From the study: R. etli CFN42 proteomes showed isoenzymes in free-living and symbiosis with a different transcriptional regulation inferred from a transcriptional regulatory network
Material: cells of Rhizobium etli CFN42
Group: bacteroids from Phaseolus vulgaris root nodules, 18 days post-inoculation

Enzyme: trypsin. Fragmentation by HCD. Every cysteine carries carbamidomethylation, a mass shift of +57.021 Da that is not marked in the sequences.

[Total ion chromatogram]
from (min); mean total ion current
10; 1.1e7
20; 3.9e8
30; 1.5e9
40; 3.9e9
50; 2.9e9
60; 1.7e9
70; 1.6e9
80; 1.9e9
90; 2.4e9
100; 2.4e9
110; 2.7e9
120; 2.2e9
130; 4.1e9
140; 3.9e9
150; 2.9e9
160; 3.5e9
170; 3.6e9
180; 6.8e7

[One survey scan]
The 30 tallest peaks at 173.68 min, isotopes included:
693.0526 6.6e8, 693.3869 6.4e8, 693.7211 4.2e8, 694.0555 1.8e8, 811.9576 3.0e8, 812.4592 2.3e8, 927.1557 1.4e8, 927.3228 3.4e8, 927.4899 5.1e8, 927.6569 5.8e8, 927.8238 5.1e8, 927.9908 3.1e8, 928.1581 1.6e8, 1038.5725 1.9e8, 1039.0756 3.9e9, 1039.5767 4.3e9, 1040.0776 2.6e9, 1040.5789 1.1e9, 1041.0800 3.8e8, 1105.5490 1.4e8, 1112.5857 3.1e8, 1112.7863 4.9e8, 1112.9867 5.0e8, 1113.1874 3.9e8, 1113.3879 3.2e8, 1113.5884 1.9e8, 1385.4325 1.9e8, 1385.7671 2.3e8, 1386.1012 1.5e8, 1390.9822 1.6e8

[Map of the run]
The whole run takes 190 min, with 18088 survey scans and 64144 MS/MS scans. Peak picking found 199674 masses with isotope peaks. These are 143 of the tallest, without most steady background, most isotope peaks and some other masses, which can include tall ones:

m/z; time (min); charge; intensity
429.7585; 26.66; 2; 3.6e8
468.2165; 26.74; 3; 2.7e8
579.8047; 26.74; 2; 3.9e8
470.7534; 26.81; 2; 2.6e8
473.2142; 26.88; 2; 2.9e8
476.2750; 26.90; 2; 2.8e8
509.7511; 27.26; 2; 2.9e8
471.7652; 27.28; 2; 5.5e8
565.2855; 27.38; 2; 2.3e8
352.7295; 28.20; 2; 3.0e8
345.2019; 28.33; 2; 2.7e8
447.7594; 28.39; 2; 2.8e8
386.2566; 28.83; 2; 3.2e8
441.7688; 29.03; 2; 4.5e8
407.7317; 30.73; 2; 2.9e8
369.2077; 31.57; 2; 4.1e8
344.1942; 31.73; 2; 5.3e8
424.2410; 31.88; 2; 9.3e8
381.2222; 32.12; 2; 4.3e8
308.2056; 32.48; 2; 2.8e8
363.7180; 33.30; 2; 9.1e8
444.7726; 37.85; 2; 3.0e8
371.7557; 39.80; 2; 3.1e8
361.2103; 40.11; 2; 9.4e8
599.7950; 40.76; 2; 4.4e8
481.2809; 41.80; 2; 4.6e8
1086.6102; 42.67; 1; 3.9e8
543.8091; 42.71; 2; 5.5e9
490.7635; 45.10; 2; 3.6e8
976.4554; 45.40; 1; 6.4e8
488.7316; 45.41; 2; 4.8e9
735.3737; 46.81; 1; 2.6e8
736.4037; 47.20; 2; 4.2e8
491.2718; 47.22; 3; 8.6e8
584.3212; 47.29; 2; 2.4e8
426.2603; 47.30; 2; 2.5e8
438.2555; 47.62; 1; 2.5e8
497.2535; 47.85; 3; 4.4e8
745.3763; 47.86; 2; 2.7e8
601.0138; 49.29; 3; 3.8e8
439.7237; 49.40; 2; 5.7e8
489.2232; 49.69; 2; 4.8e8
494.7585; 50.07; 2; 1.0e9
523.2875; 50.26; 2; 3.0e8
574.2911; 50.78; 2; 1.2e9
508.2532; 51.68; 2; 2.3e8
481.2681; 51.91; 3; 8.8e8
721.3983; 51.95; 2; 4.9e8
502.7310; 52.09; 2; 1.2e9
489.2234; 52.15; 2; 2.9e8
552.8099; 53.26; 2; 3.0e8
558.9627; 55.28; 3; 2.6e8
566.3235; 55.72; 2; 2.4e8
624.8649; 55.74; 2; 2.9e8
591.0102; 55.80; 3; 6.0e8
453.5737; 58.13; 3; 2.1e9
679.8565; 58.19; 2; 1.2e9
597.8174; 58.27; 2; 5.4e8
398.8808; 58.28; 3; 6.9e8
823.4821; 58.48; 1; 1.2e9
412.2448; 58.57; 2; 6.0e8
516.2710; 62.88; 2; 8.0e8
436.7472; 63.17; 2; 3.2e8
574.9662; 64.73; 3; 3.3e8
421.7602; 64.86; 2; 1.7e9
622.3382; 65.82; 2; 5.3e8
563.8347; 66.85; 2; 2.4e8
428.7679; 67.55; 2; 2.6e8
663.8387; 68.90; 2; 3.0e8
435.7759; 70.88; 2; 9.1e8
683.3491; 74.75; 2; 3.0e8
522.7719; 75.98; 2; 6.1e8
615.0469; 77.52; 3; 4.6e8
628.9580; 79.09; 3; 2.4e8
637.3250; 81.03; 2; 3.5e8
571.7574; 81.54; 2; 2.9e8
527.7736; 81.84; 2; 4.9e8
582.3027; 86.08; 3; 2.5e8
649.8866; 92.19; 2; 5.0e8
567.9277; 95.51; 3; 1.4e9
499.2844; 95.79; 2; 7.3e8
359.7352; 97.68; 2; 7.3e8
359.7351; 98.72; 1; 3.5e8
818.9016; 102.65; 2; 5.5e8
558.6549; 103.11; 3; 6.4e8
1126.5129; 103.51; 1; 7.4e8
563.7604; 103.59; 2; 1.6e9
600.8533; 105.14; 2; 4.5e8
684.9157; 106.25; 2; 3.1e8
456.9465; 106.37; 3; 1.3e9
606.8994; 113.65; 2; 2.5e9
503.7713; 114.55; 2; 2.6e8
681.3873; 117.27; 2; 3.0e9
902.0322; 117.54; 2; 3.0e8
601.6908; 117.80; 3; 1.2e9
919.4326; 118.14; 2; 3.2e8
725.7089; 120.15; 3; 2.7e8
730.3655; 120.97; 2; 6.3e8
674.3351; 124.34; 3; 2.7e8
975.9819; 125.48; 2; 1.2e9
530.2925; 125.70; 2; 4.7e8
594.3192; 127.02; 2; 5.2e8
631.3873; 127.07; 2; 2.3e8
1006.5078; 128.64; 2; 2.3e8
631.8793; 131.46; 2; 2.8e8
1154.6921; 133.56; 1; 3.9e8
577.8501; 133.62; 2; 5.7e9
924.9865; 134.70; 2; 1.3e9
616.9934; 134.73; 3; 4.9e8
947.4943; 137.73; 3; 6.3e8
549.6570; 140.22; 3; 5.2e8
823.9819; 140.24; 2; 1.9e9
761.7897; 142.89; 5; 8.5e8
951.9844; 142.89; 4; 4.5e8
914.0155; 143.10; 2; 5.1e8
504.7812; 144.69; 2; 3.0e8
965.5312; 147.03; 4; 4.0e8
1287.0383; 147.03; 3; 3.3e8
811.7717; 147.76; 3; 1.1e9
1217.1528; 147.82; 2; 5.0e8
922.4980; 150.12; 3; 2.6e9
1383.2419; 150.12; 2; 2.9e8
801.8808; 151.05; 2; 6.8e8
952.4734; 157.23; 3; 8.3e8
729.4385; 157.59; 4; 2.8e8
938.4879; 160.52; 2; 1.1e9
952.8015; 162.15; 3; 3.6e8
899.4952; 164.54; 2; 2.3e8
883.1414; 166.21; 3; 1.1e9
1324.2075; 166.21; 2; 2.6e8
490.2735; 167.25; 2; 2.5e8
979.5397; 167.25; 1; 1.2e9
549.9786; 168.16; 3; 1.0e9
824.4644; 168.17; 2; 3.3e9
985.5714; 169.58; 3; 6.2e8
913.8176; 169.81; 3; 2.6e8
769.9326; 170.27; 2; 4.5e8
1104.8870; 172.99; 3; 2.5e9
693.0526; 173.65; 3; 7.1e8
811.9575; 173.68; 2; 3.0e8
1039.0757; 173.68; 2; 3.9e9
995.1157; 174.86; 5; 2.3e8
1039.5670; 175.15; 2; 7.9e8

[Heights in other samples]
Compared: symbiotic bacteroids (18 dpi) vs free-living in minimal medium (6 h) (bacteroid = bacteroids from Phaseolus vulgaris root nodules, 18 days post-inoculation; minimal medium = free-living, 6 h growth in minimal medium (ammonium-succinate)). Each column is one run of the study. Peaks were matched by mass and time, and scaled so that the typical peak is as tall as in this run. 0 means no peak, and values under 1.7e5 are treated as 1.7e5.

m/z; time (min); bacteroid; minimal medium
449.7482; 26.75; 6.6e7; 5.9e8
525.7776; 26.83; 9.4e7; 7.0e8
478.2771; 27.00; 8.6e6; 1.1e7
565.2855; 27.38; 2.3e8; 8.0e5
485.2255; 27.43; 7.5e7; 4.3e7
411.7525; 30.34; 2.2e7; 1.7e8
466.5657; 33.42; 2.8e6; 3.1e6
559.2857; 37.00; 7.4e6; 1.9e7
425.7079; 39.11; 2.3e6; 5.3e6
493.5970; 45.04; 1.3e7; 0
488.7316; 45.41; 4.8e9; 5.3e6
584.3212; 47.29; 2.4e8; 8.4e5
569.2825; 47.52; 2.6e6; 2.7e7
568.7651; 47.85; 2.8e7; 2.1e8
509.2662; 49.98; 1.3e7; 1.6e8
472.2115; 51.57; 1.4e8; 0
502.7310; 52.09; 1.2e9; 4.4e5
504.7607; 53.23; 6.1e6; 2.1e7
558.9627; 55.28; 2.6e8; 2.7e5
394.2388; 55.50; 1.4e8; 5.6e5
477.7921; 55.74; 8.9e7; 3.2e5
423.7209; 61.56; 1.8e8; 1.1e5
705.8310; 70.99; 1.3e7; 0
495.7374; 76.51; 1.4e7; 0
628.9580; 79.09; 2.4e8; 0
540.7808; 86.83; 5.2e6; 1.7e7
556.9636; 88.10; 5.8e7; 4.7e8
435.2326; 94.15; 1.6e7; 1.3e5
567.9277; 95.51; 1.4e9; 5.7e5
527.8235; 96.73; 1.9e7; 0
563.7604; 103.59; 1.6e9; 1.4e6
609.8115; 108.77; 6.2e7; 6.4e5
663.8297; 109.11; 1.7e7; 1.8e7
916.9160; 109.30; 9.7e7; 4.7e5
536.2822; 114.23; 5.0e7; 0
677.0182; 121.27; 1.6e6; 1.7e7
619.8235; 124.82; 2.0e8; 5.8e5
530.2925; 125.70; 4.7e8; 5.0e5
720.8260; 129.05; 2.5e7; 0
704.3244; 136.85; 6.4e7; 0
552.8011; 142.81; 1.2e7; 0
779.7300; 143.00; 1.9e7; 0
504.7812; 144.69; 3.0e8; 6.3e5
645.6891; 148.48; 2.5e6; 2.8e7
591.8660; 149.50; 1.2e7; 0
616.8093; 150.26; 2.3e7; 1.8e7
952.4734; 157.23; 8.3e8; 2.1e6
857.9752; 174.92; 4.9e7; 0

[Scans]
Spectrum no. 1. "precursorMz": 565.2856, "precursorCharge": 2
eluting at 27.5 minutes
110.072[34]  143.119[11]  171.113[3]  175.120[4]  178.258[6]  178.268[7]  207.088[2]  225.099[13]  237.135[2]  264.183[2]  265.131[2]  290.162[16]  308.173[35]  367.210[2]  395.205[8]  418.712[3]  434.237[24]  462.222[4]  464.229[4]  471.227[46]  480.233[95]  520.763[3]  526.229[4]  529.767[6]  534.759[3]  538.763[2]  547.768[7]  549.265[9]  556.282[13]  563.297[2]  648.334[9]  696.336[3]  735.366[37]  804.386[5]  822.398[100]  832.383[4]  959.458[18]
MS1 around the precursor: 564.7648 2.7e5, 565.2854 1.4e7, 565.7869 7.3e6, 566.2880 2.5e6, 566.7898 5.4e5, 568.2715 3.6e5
Call: AVHSSVDTSAR
Estimated confidence: 0.99
Peak assignments: 822.398 y8; 480.233 y9(2+); 471.227 y9-H2O(2+); 735.366 y7; 308.173 b3; 110.072 H immonium; 434.237 y4; 959.458 y9; 290.162 b3-H2O; 225.099 internal HS; 556.282 precursor-H2O(2+); 143.119 a2; 648.334 y6; 549.265 y5; 395.205 b4; 529.767 y10(2+); 804.386 y8-H2O; 175.120 y1; 464.229 b5-H2O; 696.336 b7; 520.763 y10-H2O(2+); 171.113 b2; 237.135 internal VH; 563.297 b6-H2O; 207.088 internal HS-H2O; 367.210 a4

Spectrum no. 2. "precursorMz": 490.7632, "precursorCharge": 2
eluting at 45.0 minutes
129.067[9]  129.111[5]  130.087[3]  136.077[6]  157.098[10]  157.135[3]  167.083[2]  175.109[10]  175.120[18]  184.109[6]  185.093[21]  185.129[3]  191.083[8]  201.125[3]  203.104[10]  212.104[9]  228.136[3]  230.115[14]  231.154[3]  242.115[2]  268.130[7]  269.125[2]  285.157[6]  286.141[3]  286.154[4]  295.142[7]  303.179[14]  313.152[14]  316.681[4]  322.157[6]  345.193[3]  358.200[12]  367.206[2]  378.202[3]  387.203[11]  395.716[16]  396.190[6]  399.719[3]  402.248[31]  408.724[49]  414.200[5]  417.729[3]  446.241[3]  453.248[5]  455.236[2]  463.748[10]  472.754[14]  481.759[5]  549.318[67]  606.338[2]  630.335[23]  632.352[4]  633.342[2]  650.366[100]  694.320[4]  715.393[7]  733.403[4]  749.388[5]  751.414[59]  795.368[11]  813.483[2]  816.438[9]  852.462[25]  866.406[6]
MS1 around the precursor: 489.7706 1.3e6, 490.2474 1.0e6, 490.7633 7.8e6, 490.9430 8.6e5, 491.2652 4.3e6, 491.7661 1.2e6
Call: GATTTFVQR
Estimated confidence: 0.99
Peak assignments: 650.366 y5; 549.318 y4; 751.414 y6; 402.248 y3; 852.462 y7; 185.093 internal TT-H2O; 175.120 y1; 313.152 b4-H2O; 303.179 y2; 230.115 b3; 175.109 internal TT-CO; 203.104 internal TT; 129.067 b2; 212.104 b3-H2O; 481.759 precursor-H2O(2+); 414.200 b5-H2O; 453.248 y8-H2O(2+); 632.352 y5-H2O; 733.403 y6-H2O; 286.154 y2-NH3; 316.681 y5-H2O(2+); 417.729 y7-H2O(2+); 228.136 internal VQ; 367.206 y6-H2O(2+); 633.342 y5-NH3

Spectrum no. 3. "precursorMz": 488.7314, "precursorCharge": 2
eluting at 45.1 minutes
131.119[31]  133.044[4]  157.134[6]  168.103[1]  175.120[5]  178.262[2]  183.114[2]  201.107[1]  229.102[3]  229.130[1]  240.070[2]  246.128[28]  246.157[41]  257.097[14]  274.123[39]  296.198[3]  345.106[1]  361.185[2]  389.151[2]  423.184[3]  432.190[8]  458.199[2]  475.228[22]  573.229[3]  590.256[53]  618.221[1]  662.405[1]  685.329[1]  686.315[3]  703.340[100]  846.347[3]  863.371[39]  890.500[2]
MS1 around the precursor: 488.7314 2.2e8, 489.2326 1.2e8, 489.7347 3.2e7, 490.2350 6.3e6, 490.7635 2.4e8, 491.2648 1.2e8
Call: LCIDNDAR
Estimated confidence: 0.99
Peak assignments: 703.340 y6; 590.256 y5; 246.157 y2; 863.371 y7; 274.123 b2; 246.128 a2; 475.228 y4; 432.190 y7(2+); 175.120 y1; 133.044 C(cam) immonium; 686.315 y6-NH3; 423.184 y7-H2O(2+); 573.229 y5-NH3; 846.347 y7-NH3; 361.185 y3; 458.199 y4-NH3; 389.151 internal CID; 685.329 y6-H2O; 229.130 y2-NH3; 345.106 internal DND

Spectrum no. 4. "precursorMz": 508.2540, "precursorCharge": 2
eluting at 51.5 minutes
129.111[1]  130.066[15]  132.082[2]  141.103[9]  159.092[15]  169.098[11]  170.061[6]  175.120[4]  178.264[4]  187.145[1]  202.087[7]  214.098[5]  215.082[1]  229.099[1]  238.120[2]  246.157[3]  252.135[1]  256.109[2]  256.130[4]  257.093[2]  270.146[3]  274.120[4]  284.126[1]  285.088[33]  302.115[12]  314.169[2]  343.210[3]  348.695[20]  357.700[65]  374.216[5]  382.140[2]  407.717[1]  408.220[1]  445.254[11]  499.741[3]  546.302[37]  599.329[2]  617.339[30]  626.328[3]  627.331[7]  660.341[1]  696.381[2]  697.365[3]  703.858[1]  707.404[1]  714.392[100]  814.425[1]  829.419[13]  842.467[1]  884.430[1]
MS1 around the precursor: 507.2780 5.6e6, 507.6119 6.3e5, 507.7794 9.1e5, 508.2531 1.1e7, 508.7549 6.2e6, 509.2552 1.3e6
Call: WDPATAQAR
Estimated confidence: 0.99
Peak assignments: 714.392 y7; 357.700 y7(2+); 546.302 y5; 617.339 y6; 348.695 y7-H2O(2+); 159.092 W immonium; 829.419 y8; 302.115 b2; 169.098 internal PA; 445.254 y4; 141.103 internal PA-CO; 374.216 y3; 175.120 y1; 274.120 a2; 499.741 precursor-NH3(2+); 270.146 internal PAT; 697.365 y7-NH3; 246.157 y2; 599.329 y6-H2O; 696.381 y7-H2O; 284.126 internal DPA; 252.135 internal PAT-H2O

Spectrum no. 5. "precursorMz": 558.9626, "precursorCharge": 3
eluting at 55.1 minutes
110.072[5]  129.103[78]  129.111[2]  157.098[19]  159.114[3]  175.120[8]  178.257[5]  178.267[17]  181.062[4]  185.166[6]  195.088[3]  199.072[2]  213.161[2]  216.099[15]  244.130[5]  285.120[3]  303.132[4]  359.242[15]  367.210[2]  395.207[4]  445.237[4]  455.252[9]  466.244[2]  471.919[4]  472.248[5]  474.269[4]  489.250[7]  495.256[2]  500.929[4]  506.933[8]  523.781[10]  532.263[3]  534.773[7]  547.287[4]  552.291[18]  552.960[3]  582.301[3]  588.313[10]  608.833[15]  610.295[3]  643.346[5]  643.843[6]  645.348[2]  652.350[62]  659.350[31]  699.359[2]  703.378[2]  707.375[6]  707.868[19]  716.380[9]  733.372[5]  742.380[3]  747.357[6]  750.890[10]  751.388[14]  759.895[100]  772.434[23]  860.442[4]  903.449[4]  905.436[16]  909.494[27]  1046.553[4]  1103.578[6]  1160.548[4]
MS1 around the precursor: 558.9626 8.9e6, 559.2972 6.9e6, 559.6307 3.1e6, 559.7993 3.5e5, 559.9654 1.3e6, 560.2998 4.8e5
Call: GVSQSLGHHIANDAIR
Estimated confidence: 0.99
Peak assignments: 759.895 y14(2+); 129.103 a2; 652.350 y12(2+); 659.350 y6; 909.494 y8; 772.434 y7; 157.098 b2; 707.868 y13-NH3(2+); 552.291 y10(2+); 359.242 y3; 216.099 internal SQ; 608.833 y11(2+); 751.388 y14-NH3(2+); 588.313 y5; 750.890 b15(2+); 523.781 y9(2+); 455.252 y8(2+); 716.380 y13(2+); 175.120 y1; 506.933 y14(3+); 1103.578 y10; 707.375 y13-H2O(2+); 643.843 y12-NH3(2+); 643.346 y12-H2O(2+); 244.130 b3; 110.072 H immonium; 303.132 internal SQS; 1046.553 y9; 903.449 b9; 395.207 internal SLGH; 474.269 y4; 285.120 internal SQS-H2O; 195.088 internal GH; 552.960 precursor-H2O(3+)

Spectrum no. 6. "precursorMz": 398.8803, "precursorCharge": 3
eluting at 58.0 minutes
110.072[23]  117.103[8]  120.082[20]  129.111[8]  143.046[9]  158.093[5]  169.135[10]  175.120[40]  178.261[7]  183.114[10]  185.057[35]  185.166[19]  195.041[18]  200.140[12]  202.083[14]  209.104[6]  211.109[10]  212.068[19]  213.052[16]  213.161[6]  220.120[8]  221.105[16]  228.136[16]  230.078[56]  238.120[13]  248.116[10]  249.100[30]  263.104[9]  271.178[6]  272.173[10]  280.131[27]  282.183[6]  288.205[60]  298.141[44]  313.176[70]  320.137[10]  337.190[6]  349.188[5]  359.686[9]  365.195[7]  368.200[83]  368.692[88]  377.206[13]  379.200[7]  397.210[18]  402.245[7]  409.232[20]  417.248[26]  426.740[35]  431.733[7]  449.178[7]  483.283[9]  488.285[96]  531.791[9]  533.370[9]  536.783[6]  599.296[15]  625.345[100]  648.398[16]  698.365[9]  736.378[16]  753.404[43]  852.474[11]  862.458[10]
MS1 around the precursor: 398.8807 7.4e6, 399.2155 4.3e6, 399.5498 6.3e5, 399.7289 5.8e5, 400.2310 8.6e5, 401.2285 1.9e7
Call: DNIVQHAELR
Estimated confidence: 0.99
Peak assignments: 625.345 y5; 488.285 y4; 368.692 y6-NH3(2+); 368.200 y6-H2O(2+); 313.176 y5(2+); 288.205 y2; 230.078 b2; 753.404 y6; 175.120 y1; 426.740 y7(2+); 417.248 y3; 110.072 H immonium; 185.166 internal IV-CO; 212.068 b2-H2O; 736.378 y6-NH3; 213.052 b2-NH3; 228.136 internal NI; 202.083 a2; 377.206 y6(2+); 200.140 internal NI-CO; 852.474 y7; 483.283 y8(2+); 531.791 y9-NH3(2+); 365.195 internal VQH; 213.161 internal IV; 209.104 internal HA; 271.178 y2-NH3; 158.093 y1-NH3

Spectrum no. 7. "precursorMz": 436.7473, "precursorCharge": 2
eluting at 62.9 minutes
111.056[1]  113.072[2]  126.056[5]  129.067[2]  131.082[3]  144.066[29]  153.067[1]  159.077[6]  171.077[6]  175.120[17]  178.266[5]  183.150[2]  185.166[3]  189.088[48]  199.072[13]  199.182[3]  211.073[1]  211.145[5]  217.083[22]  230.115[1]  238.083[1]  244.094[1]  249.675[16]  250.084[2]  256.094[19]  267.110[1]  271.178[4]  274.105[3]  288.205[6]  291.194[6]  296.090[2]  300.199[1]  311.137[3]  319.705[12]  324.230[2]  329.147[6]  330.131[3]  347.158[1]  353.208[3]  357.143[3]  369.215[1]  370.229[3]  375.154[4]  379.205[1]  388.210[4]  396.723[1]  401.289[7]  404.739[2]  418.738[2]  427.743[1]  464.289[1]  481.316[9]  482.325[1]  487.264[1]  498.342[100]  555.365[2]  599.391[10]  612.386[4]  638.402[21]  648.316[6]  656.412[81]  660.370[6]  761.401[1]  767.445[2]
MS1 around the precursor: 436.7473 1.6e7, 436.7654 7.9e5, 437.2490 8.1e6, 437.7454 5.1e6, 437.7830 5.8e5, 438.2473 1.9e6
Call: DTGTPLIR
Estimated confidence: 0.99
Peak assignments: 498.342 y4; 656.412 y6; 189.088 a2; 217.083 b2; 638.402 y6-H2O; 256.094 b3-H2O; 175.120 y1; 249.675 y4(2+); 199.072 b2-H2O; 319.705 y6-H2O(2+); 599.391 y5; 481.316 y4-NH3; 401.289 y3; 288.205 y2; 159.077 internal TG; 291.194 y5-H2O(2+); 211.145 internal PL; 375.154 b4; 271.178 y2-NH3; 131.082 internal TG-CO; 357.143 b4-H2O; 274.105 b3; 370.229 y7-H2O(2+); 183.150 internal PL-CO; 324.230 internal PLI; 347.158 a4; 369.215 internal GTPL; 300.199 y5(2+); 427.743 precursor-H2O(2+)

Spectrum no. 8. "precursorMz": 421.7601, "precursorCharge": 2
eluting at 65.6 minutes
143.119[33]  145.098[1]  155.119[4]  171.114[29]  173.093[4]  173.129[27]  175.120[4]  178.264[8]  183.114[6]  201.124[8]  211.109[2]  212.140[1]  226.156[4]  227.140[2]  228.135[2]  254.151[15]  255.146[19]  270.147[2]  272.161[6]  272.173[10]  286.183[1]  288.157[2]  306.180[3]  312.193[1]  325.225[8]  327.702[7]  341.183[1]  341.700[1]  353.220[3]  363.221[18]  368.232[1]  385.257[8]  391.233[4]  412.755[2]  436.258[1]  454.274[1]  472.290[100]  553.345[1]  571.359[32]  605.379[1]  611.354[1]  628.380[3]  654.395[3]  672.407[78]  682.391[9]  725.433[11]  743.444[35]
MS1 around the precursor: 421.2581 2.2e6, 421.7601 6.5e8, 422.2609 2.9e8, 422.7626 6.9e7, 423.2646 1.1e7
Call: VATVSLPR
Estimated confidence: 0.99
Peak assignments: 472.290 y4; 672.407 y6; 743.444 y7; 143.119 a2; 571.359 y5; 171.114 b2; 173.129 internal TV-CO; 255.146 y2-NH3; 363.221 y7-H2O(2+); 254.151 b3-H2O; 725.433 y7-H2O; 272.173 y2; 385.257 y3; 201.124 internal TV; 327.702 y6-H2O(2+); 272.161 b3; 183.114 internal TV-H2O; 175.120 y1; 173.093 internal AT; 353.220 b4-H2O; 654.395 y6-H2O; 412.755 precursor-H2O(2+); 228.135 y4-NH3(2+); 270.147 internal TVS-H2O; 288.157 internal TVS; 454.274 y4-H2O; 286.183 y5(2+); 145.098 internal AT-CO; 368.232 y3-NH3

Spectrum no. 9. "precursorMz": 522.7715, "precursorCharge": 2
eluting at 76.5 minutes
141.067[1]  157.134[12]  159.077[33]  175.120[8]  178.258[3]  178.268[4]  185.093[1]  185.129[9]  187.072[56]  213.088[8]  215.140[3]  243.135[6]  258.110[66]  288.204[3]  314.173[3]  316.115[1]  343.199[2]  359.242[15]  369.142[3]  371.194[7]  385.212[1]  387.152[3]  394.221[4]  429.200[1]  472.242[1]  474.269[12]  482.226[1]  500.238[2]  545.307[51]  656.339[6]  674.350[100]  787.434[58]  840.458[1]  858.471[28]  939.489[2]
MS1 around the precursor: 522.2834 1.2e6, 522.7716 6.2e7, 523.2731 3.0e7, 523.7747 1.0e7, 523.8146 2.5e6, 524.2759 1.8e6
Call: DAALEADAIR
Estimated confidence: 0.99
Peak assignments: 674.350 y6; 258.110 b3; 787.434 y7; 187.072 b2; 545.307 y5; 159.077 a2; 858.471 y8; 359.242 y3; 474.269 y4; 157.134 internal AL-CO; 185.129 internal AL; 175.120 y1; 371.194 b4; 243.135 internal LE; 656.339 y6-H2O; 394.221 y7(2+); 215.140 internal LE-CO; 314.173 internal ALE; 387.152 internal EADA; 288.204 y2; 500.238 b5; 343.199 a4; 482.226 b5-H2O; 472.242 a5; 840.458 y8-H2O; 429.200 internal LEAD; 385.212 y7-H2O(2+); 316.115 internal EAD

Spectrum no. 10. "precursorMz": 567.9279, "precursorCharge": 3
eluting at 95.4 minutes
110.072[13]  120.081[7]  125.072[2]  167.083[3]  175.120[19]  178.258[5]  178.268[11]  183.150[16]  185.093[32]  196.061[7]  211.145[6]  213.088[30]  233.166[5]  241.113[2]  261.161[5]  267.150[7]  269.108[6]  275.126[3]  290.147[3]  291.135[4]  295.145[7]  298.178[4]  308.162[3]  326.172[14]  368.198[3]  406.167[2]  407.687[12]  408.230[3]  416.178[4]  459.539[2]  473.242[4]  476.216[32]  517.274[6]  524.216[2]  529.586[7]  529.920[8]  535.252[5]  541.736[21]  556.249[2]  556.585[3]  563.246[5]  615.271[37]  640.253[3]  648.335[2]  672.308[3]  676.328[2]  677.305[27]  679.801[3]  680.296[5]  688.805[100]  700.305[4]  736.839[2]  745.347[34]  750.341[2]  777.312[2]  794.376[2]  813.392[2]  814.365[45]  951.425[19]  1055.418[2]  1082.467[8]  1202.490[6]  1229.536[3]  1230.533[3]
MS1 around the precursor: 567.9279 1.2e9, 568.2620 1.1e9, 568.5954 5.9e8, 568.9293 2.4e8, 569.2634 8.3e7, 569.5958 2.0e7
Call: DPIFFMHHCNIDR
Estimated confidence: 0.99
Peak assignments: 688.805 y10(2+); 814.365 y6; 615.271 y9(2+); 745.347 y11(2+); 185.093 a2; 476.216 y7(2+); 213.088 b2; 677.305 y5; 541.736 y8(2+); 951.425 y7; 175.120 y1; 183.150 internal PI-CO; 326.172 b3; 110.072 H immonium; 407.687 y6(2+); 1082.467 y8; 529.920 y12(3+) iso1; 267.150 internal FF-CO; 529.586 y12(3+); 120.081 F immonium; 295.145 internal FF; 211.145 internal PI; 269.108 internal MH; 517.274 y4; 261.161 internal IF; 233.166 internal IF-CO; 680.296 y10-NH3(2+); 563.246 internal FFMH; 473.242 b4; 416.178 internal FMH; 298.178 a3; 308.162 b3-H2O; 679.801 y10-H2O(2+); 408.230 internal IFF; 290.147 y2; 1230.533 y9 iso1; 275.126 internal HH; 1229.536 y9; 241.113 internal MH-CO; 736.839 y11-NH3(2+); 459.539 y10(3+); 406.167 internal MHH

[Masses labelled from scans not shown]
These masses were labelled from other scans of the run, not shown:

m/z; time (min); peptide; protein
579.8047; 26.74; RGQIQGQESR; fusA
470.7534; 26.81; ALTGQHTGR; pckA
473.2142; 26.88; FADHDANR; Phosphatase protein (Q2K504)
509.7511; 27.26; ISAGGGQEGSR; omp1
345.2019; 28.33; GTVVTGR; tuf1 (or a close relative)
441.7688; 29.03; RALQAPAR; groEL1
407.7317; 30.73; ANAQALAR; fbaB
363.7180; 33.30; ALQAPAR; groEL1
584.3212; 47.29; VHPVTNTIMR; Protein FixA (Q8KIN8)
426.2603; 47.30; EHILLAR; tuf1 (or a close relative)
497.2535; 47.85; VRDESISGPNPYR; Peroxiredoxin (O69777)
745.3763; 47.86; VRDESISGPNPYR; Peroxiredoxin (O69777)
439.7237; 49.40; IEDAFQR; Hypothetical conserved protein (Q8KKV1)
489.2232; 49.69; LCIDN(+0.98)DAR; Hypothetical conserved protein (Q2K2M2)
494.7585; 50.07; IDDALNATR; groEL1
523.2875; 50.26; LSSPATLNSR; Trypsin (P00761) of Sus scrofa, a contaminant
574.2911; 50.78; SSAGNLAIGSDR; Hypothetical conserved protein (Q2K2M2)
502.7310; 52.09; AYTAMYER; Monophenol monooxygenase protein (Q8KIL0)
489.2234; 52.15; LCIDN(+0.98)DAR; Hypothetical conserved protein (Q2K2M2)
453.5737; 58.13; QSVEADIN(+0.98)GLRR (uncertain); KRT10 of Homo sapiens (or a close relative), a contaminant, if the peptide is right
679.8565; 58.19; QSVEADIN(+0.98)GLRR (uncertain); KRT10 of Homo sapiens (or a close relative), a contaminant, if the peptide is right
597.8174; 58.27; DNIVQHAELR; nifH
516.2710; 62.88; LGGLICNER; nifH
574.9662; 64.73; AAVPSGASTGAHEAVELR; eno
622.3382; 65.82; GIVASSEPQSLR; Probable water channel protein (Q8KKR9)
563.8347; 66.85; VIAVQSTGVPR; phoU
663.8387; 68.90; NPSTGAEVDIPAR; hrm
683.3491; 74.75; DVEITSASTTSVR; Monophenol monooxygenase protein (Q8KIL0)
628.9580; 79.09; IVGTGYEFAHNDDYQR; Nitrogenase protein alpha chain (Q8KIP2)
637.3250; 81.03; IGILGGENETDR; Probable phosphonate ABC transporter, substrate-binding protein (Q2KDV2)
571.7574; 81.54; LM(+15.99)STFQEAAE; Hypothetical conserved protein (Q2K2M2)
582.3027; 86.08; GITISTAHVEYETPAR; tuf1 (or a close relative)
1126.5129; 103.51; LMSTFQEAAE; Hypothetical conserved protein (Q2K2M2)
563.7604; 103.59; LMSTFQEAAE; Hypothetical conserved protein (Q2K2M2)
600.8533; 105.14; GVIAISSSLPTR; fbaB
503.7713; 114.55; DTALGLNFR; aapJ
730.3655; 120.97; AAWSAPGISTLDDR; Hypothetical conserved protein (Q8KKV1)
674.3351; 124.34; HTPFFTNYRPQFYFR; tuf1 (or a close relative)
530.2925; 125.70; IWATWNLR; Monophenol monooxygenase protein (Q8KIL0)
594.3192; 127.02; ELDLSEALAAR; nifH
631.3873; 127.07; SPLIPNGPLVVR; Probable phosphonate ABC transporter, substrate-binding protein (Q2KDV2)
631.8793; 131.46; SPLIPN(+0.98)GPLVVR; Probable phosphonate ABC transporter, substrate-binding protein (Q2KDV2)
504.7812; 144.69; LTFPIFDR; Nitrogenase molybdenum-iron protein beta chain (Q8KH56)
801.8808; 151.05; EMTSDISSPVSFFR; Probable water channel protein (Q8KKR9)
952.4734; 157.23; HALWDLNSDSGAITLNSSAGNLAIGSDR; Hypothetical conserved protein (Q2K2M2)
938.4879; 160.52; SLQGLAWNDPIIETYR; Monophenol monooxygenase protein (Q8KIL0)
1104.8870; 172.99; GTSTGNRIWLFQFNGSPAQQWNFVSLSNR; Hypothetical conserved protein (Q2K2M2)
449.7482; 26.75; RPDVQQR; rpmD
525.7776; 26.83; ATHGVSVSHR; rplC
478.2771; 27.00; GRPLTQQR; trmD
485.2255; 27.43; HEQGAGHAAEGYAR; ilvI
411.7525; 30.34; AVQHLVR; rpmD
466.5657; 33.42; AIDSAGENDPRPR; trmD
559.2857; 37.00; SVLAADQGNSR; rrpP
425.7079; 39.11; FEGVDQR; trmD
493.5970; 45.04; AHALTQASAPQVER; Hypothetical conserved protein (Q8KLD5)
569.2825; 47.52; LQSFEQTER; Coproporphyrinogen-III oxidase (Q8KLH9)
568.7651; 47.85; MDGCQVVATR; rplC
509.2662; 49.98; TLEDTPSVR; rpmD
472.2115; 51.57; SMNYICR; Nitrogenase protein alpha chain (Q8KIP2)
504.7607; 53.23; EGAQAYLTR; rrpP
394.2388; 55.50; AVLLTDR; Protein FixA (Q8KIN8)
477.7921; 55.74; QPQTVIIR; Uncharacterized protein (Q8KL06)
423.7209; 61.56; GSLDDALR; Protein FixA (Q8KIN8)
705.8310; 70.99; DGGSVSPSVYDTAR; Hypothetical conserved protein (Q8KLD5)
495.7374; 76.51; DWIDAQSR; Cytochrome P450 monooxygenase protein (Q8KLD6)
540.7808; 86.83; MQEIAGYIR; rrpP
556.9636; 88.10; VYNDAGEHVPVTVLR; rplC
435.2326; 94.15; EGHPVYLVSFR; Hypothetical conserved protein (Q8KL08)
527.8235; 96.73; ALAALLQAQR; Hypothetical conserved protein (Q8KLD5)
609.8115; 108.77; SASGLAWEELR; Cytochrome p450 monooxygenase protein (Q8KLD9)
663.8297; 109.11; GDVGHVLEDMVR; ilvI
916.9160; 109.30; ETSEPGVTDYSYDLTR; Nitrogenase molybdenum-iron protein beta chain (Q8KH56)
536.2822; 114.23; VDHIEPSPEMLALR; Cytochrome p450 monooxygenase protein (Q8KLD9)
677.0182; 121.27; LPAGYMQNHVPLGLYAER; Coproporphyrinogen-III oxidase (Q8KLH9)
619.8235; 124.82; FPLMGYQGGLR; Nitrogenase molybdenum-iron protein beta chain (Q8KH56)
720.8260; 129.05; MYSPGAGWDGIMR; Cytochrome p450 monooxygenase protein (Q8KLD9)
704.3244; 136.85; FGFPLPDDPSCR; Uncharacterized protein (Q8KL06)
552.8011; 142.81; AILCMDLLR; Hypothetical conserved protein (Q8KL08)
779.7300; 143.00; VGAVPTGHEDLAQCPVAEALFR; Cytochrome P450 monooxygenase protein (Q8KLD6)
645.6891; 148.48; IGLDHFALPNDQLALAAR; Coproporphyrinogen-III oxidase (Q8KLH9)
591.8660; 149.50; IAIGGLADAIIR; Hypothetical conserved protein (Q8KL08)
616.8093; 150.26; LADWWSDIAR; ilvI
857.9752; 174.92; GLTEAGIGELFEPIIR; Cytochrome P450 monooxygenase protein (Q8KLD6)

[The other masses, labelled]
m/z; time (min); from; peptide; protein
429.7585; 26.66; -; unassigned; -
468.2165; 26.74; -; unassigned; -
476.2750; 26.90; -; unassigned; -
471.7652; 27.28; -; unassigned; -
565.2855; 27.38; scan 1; AVHSSVDTSAR; Uncharacterized protein (Q8KL06)
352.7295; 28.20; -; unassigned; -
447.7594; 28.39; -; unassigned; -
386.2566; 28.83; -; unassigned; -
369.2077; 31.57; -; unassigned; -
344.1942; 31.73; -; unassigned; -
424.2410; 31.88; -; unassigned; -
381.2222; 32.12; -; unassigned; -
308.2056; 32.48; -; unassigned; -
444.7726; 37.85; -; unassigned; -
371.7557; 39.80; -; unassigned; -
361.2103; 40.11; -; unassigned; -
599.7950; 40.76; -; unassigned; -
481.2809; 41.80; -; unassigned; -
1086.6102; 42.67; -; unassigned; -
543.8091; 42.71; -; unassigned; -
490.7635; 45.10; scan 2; GATTTFVQR; Probable sulfate uptake ABC transporter, substrate-binding protein (Q2K0P9)
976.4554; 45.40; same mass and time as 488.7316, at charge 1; LCIDNDAR; Hypothetical conserved protein (Q2K2M2)
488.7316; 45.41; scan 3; LCIDNDAR; Hypothetical conserved protein (Q2K2M2)
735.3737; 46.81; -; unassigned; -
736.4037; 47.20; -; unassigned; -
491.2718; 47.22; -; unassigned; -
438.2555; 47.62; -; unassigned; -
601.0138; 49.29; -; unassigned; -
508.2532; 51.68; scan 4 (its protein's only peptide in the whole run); WDPATAQAR; chvE (rests on one peptide)
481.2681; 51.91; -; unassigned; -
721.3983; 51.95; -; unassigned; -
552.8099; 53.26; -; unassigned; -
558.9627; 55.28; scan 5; GVSQSLGHHIANDAIR; Nitrogenase protein alpha chain (Q8KIP2)
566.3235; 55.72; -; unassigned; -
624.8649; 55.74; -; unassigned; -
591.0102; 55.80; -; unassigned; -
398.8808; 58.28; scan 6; DNIVQHAELR; nifH
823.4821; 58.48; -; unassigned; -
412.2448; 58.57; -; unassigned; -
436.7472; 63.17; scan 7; DTGTPLIR; Nitrogenase molybdenum-iron protein beta chain (Q8KH56)
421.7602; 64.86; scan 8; VATVSLPR; Trypsin (P00761) of Sus scrofa, a contaminant
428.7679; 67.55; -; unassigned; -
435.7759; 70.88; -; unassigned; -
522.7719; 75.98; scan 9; DAALEADAIR; Hypothetical conserved protein (Q8KKV1)
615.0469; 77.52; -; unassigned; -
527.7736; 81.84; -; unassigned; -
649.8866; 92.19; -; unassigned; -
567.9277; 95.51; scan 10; DPIFFMHHCNIDR; Monophenol monooxygenase protein (Q8KIL0)
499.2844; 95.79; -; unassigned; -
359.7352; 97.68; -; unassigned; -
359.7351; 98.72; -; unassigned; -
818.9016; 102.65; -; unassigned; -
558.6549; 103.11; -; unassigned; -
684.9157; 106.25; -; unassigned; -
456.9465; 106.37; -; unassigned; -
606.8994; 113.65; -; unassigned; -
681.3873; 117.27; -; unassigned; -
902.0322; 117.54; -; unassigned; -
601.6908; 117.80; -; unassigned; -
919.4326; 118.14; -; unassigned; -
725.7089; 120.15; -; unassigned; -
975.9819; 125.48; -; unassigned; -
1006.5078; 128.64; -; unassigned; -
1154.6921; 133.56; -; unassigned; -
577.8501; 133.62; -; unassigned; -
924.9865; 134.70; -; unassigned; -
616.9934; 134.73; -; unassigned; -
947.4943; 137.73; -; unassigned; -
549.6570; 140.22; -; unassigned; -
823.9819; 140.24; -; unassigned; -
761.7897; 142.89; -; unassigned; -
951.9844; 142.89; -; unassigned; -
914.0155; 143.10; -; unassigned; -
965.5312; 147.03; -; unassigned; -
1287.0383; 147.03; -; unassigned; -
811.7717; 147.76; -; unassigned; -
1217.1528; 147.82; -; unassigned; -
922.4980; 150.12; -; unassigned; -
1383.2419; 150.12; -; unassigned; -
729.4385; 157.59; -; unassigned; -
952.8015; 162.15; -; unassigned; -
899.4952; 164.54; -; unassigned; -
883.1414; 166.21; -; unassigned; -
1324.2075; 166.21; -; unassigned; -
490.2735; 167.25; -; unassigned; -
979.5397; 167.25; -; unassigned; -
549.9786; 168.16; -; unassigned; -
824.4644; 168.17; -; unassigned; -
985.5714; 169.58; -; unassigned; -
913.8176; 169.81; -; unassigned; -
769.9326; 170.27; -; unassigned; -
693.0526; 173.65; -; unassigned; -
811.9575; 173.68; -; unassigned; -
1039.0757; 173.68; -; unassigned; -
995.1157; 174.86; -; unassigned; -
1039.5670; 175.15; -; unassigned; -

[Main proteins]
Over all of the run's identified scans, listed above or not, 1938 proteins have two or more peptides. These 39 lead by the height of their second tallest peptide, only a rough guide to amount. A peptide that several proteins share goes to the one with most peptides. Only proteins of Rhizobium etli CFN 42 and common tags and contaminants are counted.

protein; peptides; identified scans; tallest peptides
Hypothetical conserved protein (RHE_PA00136, Q2K2M2); 51; 313; 4.8e9 2.5e9 1.6e9
Monophenol monooxygenase protein (RHE_PD00076, Q8KIL0); 62; 501; 1.4e9 1.2e9 1.1e9
Chaperonin GroEL 1 (groEL1, Q2KBZ7); 22; 72; 2.7e9 1.0e9 9.1e8
Nitrogenase iron protein (nifH, P00462); 14; 66; 8.0e8 6.9e8 5.2e8
Hypothetical conserved protein (RHE_PD00022, Q8KKV1); 8; 59; 6.3e8 6.1e8 5.7e8
Probable water channel protein (RHE_PD00339, Q8KKR9); 6; 31; 6.8e8 5.3e8 6.6e6
Trypsin (P00761, Sus scrofa), a common contaminant; 11; 77; 1.7e9 3.0e8 2.0e8
Nitrogenase molybdenum-iron protein beta chain (RHE_PD00306, Q8KH56); 14; 47; 3.2e8 3.0e8 2.0e8
Fructose-bisphosphate aldolase (fbaB, Q2K4I0); 8; 37; 4.5e8 2.9e8 1.7e8
Probable phosphonate ABC transporter, substrate-binding protein (RHE_CH00159, Q2KDV2); 4; 26; 3.5e8 2.8e8 8.7e7
Elongation factor Tu 1 (tuf1, Q2K9N2); 20; 70; 2.7e8 2.7e8 2.5e8
Nitrogenase protein alpha chain (RHE_PD00307, Q8KIP2); 18; 150; 2.6e8 2.4e8 2.0e8
General L-amino acid ABC transporter, substrate-binding protein (aapJ, Q2K902); 10; 45; 2.6e8 2.1e8 1.6e8
Outer membrane protein assembly factor BamA (omp1, Q2K8Y0); 25; 92; 2.9e8 2.0e8 1.0e8
Protein FixA (RHE_PD00224, Q8KIN8); 16; 120; 2.4e8 1.9e8 1.8e8
Enolase (eno, Q2K8W9); 11; 64; 3.3e8 1.6e8 8.7e7
Phosphate-specific transport system accessory protein PhoU (phoU, Q2KCV4); 10; 72; 2.4e8 1.5e8 1.3e8
sn-glycerol-3-phosphate-binding periplasmic protein UgpB (ugpBch2, Q2K4V1); 8; 17; 1.9e8 1.5e8 2.8e6
Electron transfer flavoprotein alpha subunit protein (RHE_PD00225, Q8KIN9); 9; 55; 1.7e8 1.4e8 1.4e8
Single-stranded DNA-binding protein (ssb, Q2K8E4); 8; 22; 1.4e8 1.4e8 5.7e7
DNA-directed RNA polymerase subunit alpha (rpoA, Q2K9J2); 5; 15; 1.3e8 1.3e8 1.1e8
Pyruvate dehydrogenase E1 component subunit alpha (pdhA1, Q2K8W7); 5; 52; 2.0e8 1.2e8 1.2e8
Protein FixC (RHE_PD00226, Q8KLB7); 12; 45; 1.3e8 1.2e8 8.2e7
30S ribosomal protein S1 (rpsA, Q2KE13); 9; 22; 1.2e8 1.2e8 5.6e7
UTP--glucose-1-phosphate uridylyltransferase (exoN, Q2K4B9); 6; 14; 1.7e8 1.2e8 3.0e7
Phosphatase protein (RHE_CH03318, Q2K504); 15; 62; 2.9e8 1.1e8 8.8e7
UDP-glucose 6-dehydrogenase (rkpK, Q2K584); 13; 42; 1.6e8 1.1e8 6.4e7
Elongation factor G (fusA, Q2K9L9); 9; 32; 3.9e8 1.1e8 5.9e7
Elongation factor Ts (tsf, Q2K8Y6); 7; 26; 1.7e8 1.1e8 3.1e7
Bacterioferritin (bfr, Q2K2W2); 5; 20; 1.2e8 1.1e8 1.7e7
O-succinylhomoserine sulfhydrylase (metZ, Q2KCU5); 8; 23; 1.1e8 1.0e8 4.8e7
Hypothetical conserved protein (RHE_CH03272, Q2K550); 7; 14; 1.9e8 9.7e7 9.2e6
Hypothetical conserved protein (RHE_PD00034, Q8KKW4); 6; 43; 2.2e8 9.1e7 3.3e7
Isocitrate dehydrogenase [NADP] (icd, A0AAN1BFP8); 7; 35; 1.8e8 9.0e7 5.2e7
Dipeptide ABC transporter, substrate-binding protein (dppAch1, Q2KC86); 9; 24; 1.4e8 9.0e7 7.2e6
Uncharacterized protein (RHE_PD00077, Q8KL06); 8; 43; 2.3e8 8.9e7 6.4e7
ATP-dependent Clp protease proteolytic subunit 3 (clpP3, Q2K5Q0); 5; 30; 1.9e8 8.9e7 4.0e7
Bacterial nucleoid DNA-binding protein (hrm, Q2K9U4); 5; 36; 3.0e8 8.6e7 9.4e6
Ribosome-recycling factor (frr, Q2K8Y4); 7; 26; 8.9e7 8.6e7 7.9e7

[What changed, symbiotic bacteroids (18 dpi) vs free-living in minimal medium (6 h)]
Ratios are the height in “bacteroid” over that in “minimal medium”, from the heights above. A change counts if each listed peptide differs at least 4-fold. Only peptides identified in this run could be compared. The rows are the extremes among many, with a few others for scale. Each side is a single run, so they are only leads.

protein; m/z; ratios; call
Monophenol monooxygenase protein (RHE_PD00076, Q8KIL0); 567.9277, 502.7310, 530.2925; 2500, 2700, 940; more in bacteroid
Nitrogenase protein alpha chain (RHE_PD00307, Q8KIP2); 558.9627, 628.9580, 472.2115; 960, over 1400, over 820; more in bacteroid
Hypothetical conserved protein (RHE_PA00136, Q2K2M2); 488.7316, 563.7604, 952.4734; 910, 1100, 400; more in bacteroid
Nitrogenase molybdenum-iron protein beta chain (RHE_PD00306, Q8KH56); 504.7812, 619.8235, 916.9160; 480, 340, 210; more in bacteroid
Uncharacterized protein (RHE_PD00077, Q8KL06); 565.2855, 477.7921, 704.3244; 290, 280, over 380; more in bacteroid
Protein FixA (RHE_PD00224, Q8KIN8); 584.3212, 423.7209, 394.2388; 290, over 1100, 250; more in bacteroid
Cytochrome p450 monooxygenase protein (RHE_PD00252, Q8KLD9); 609.8115, 536.2822, 720.8260; 97, over 290, over 150; more in bacteroid
Cytochrome P450 monooxygenase protein (RHE_PD00249, Q8KLD6); 857.9752, 779.7300, 495.7374; over 290, over 110, over 82; more in bacteroid, not detected in minimal medium
Hypothetical conserved protein (RHE_PD00247, Q8KLD5); 527.8235, 705.8310, 493.5970; over 110, over 76, over 76; more in bacteroid, not detected in minimal medium
Hypothetical conserved protein (RHE_PD00079, Q8KL08); 435.2326, 591.8660, 552.8011; over 94, over 71, over 71; more in bacteroid
Acetolactate synthase (ilvI, Q2K6H7); 485.2255, 616.8093, 663.8297; 1.7, 1.3, 0.94; not clearly different
tRNA (guanine-N(1)-)-methyltransferase (trmD, Q2K380); 478.2771, 466.5657, 425.7079; 0.78, 0.9, 0.43; not clearly different
K(+)-insensitive pyrophosphate-energized proton pump (rrpP, Q2KA06); 559.2857, 504.7607, 540.7808; 0.39, 0.29, 0.31; not clearly different
Large ribosomal subunit protein uL3 (rplC, Q2K9L6); 525.7776, 556.9636, 568.7651; 0.13, 0.12, 0.13; less in bacteroid
Large ribosomal subunit protein uL30 (rpmD, Q2K9J8); 449.7482, 411.7525, 509.2662; 0.11, 0.13, 0.081; less in bacteroid
Coproporphyrinogen-III oxidase (RHE_PD00300, Q8KLH9); 569.2825, 645.6891, 677.0182; 0.096, 0.089, 0.094; less in bacteroid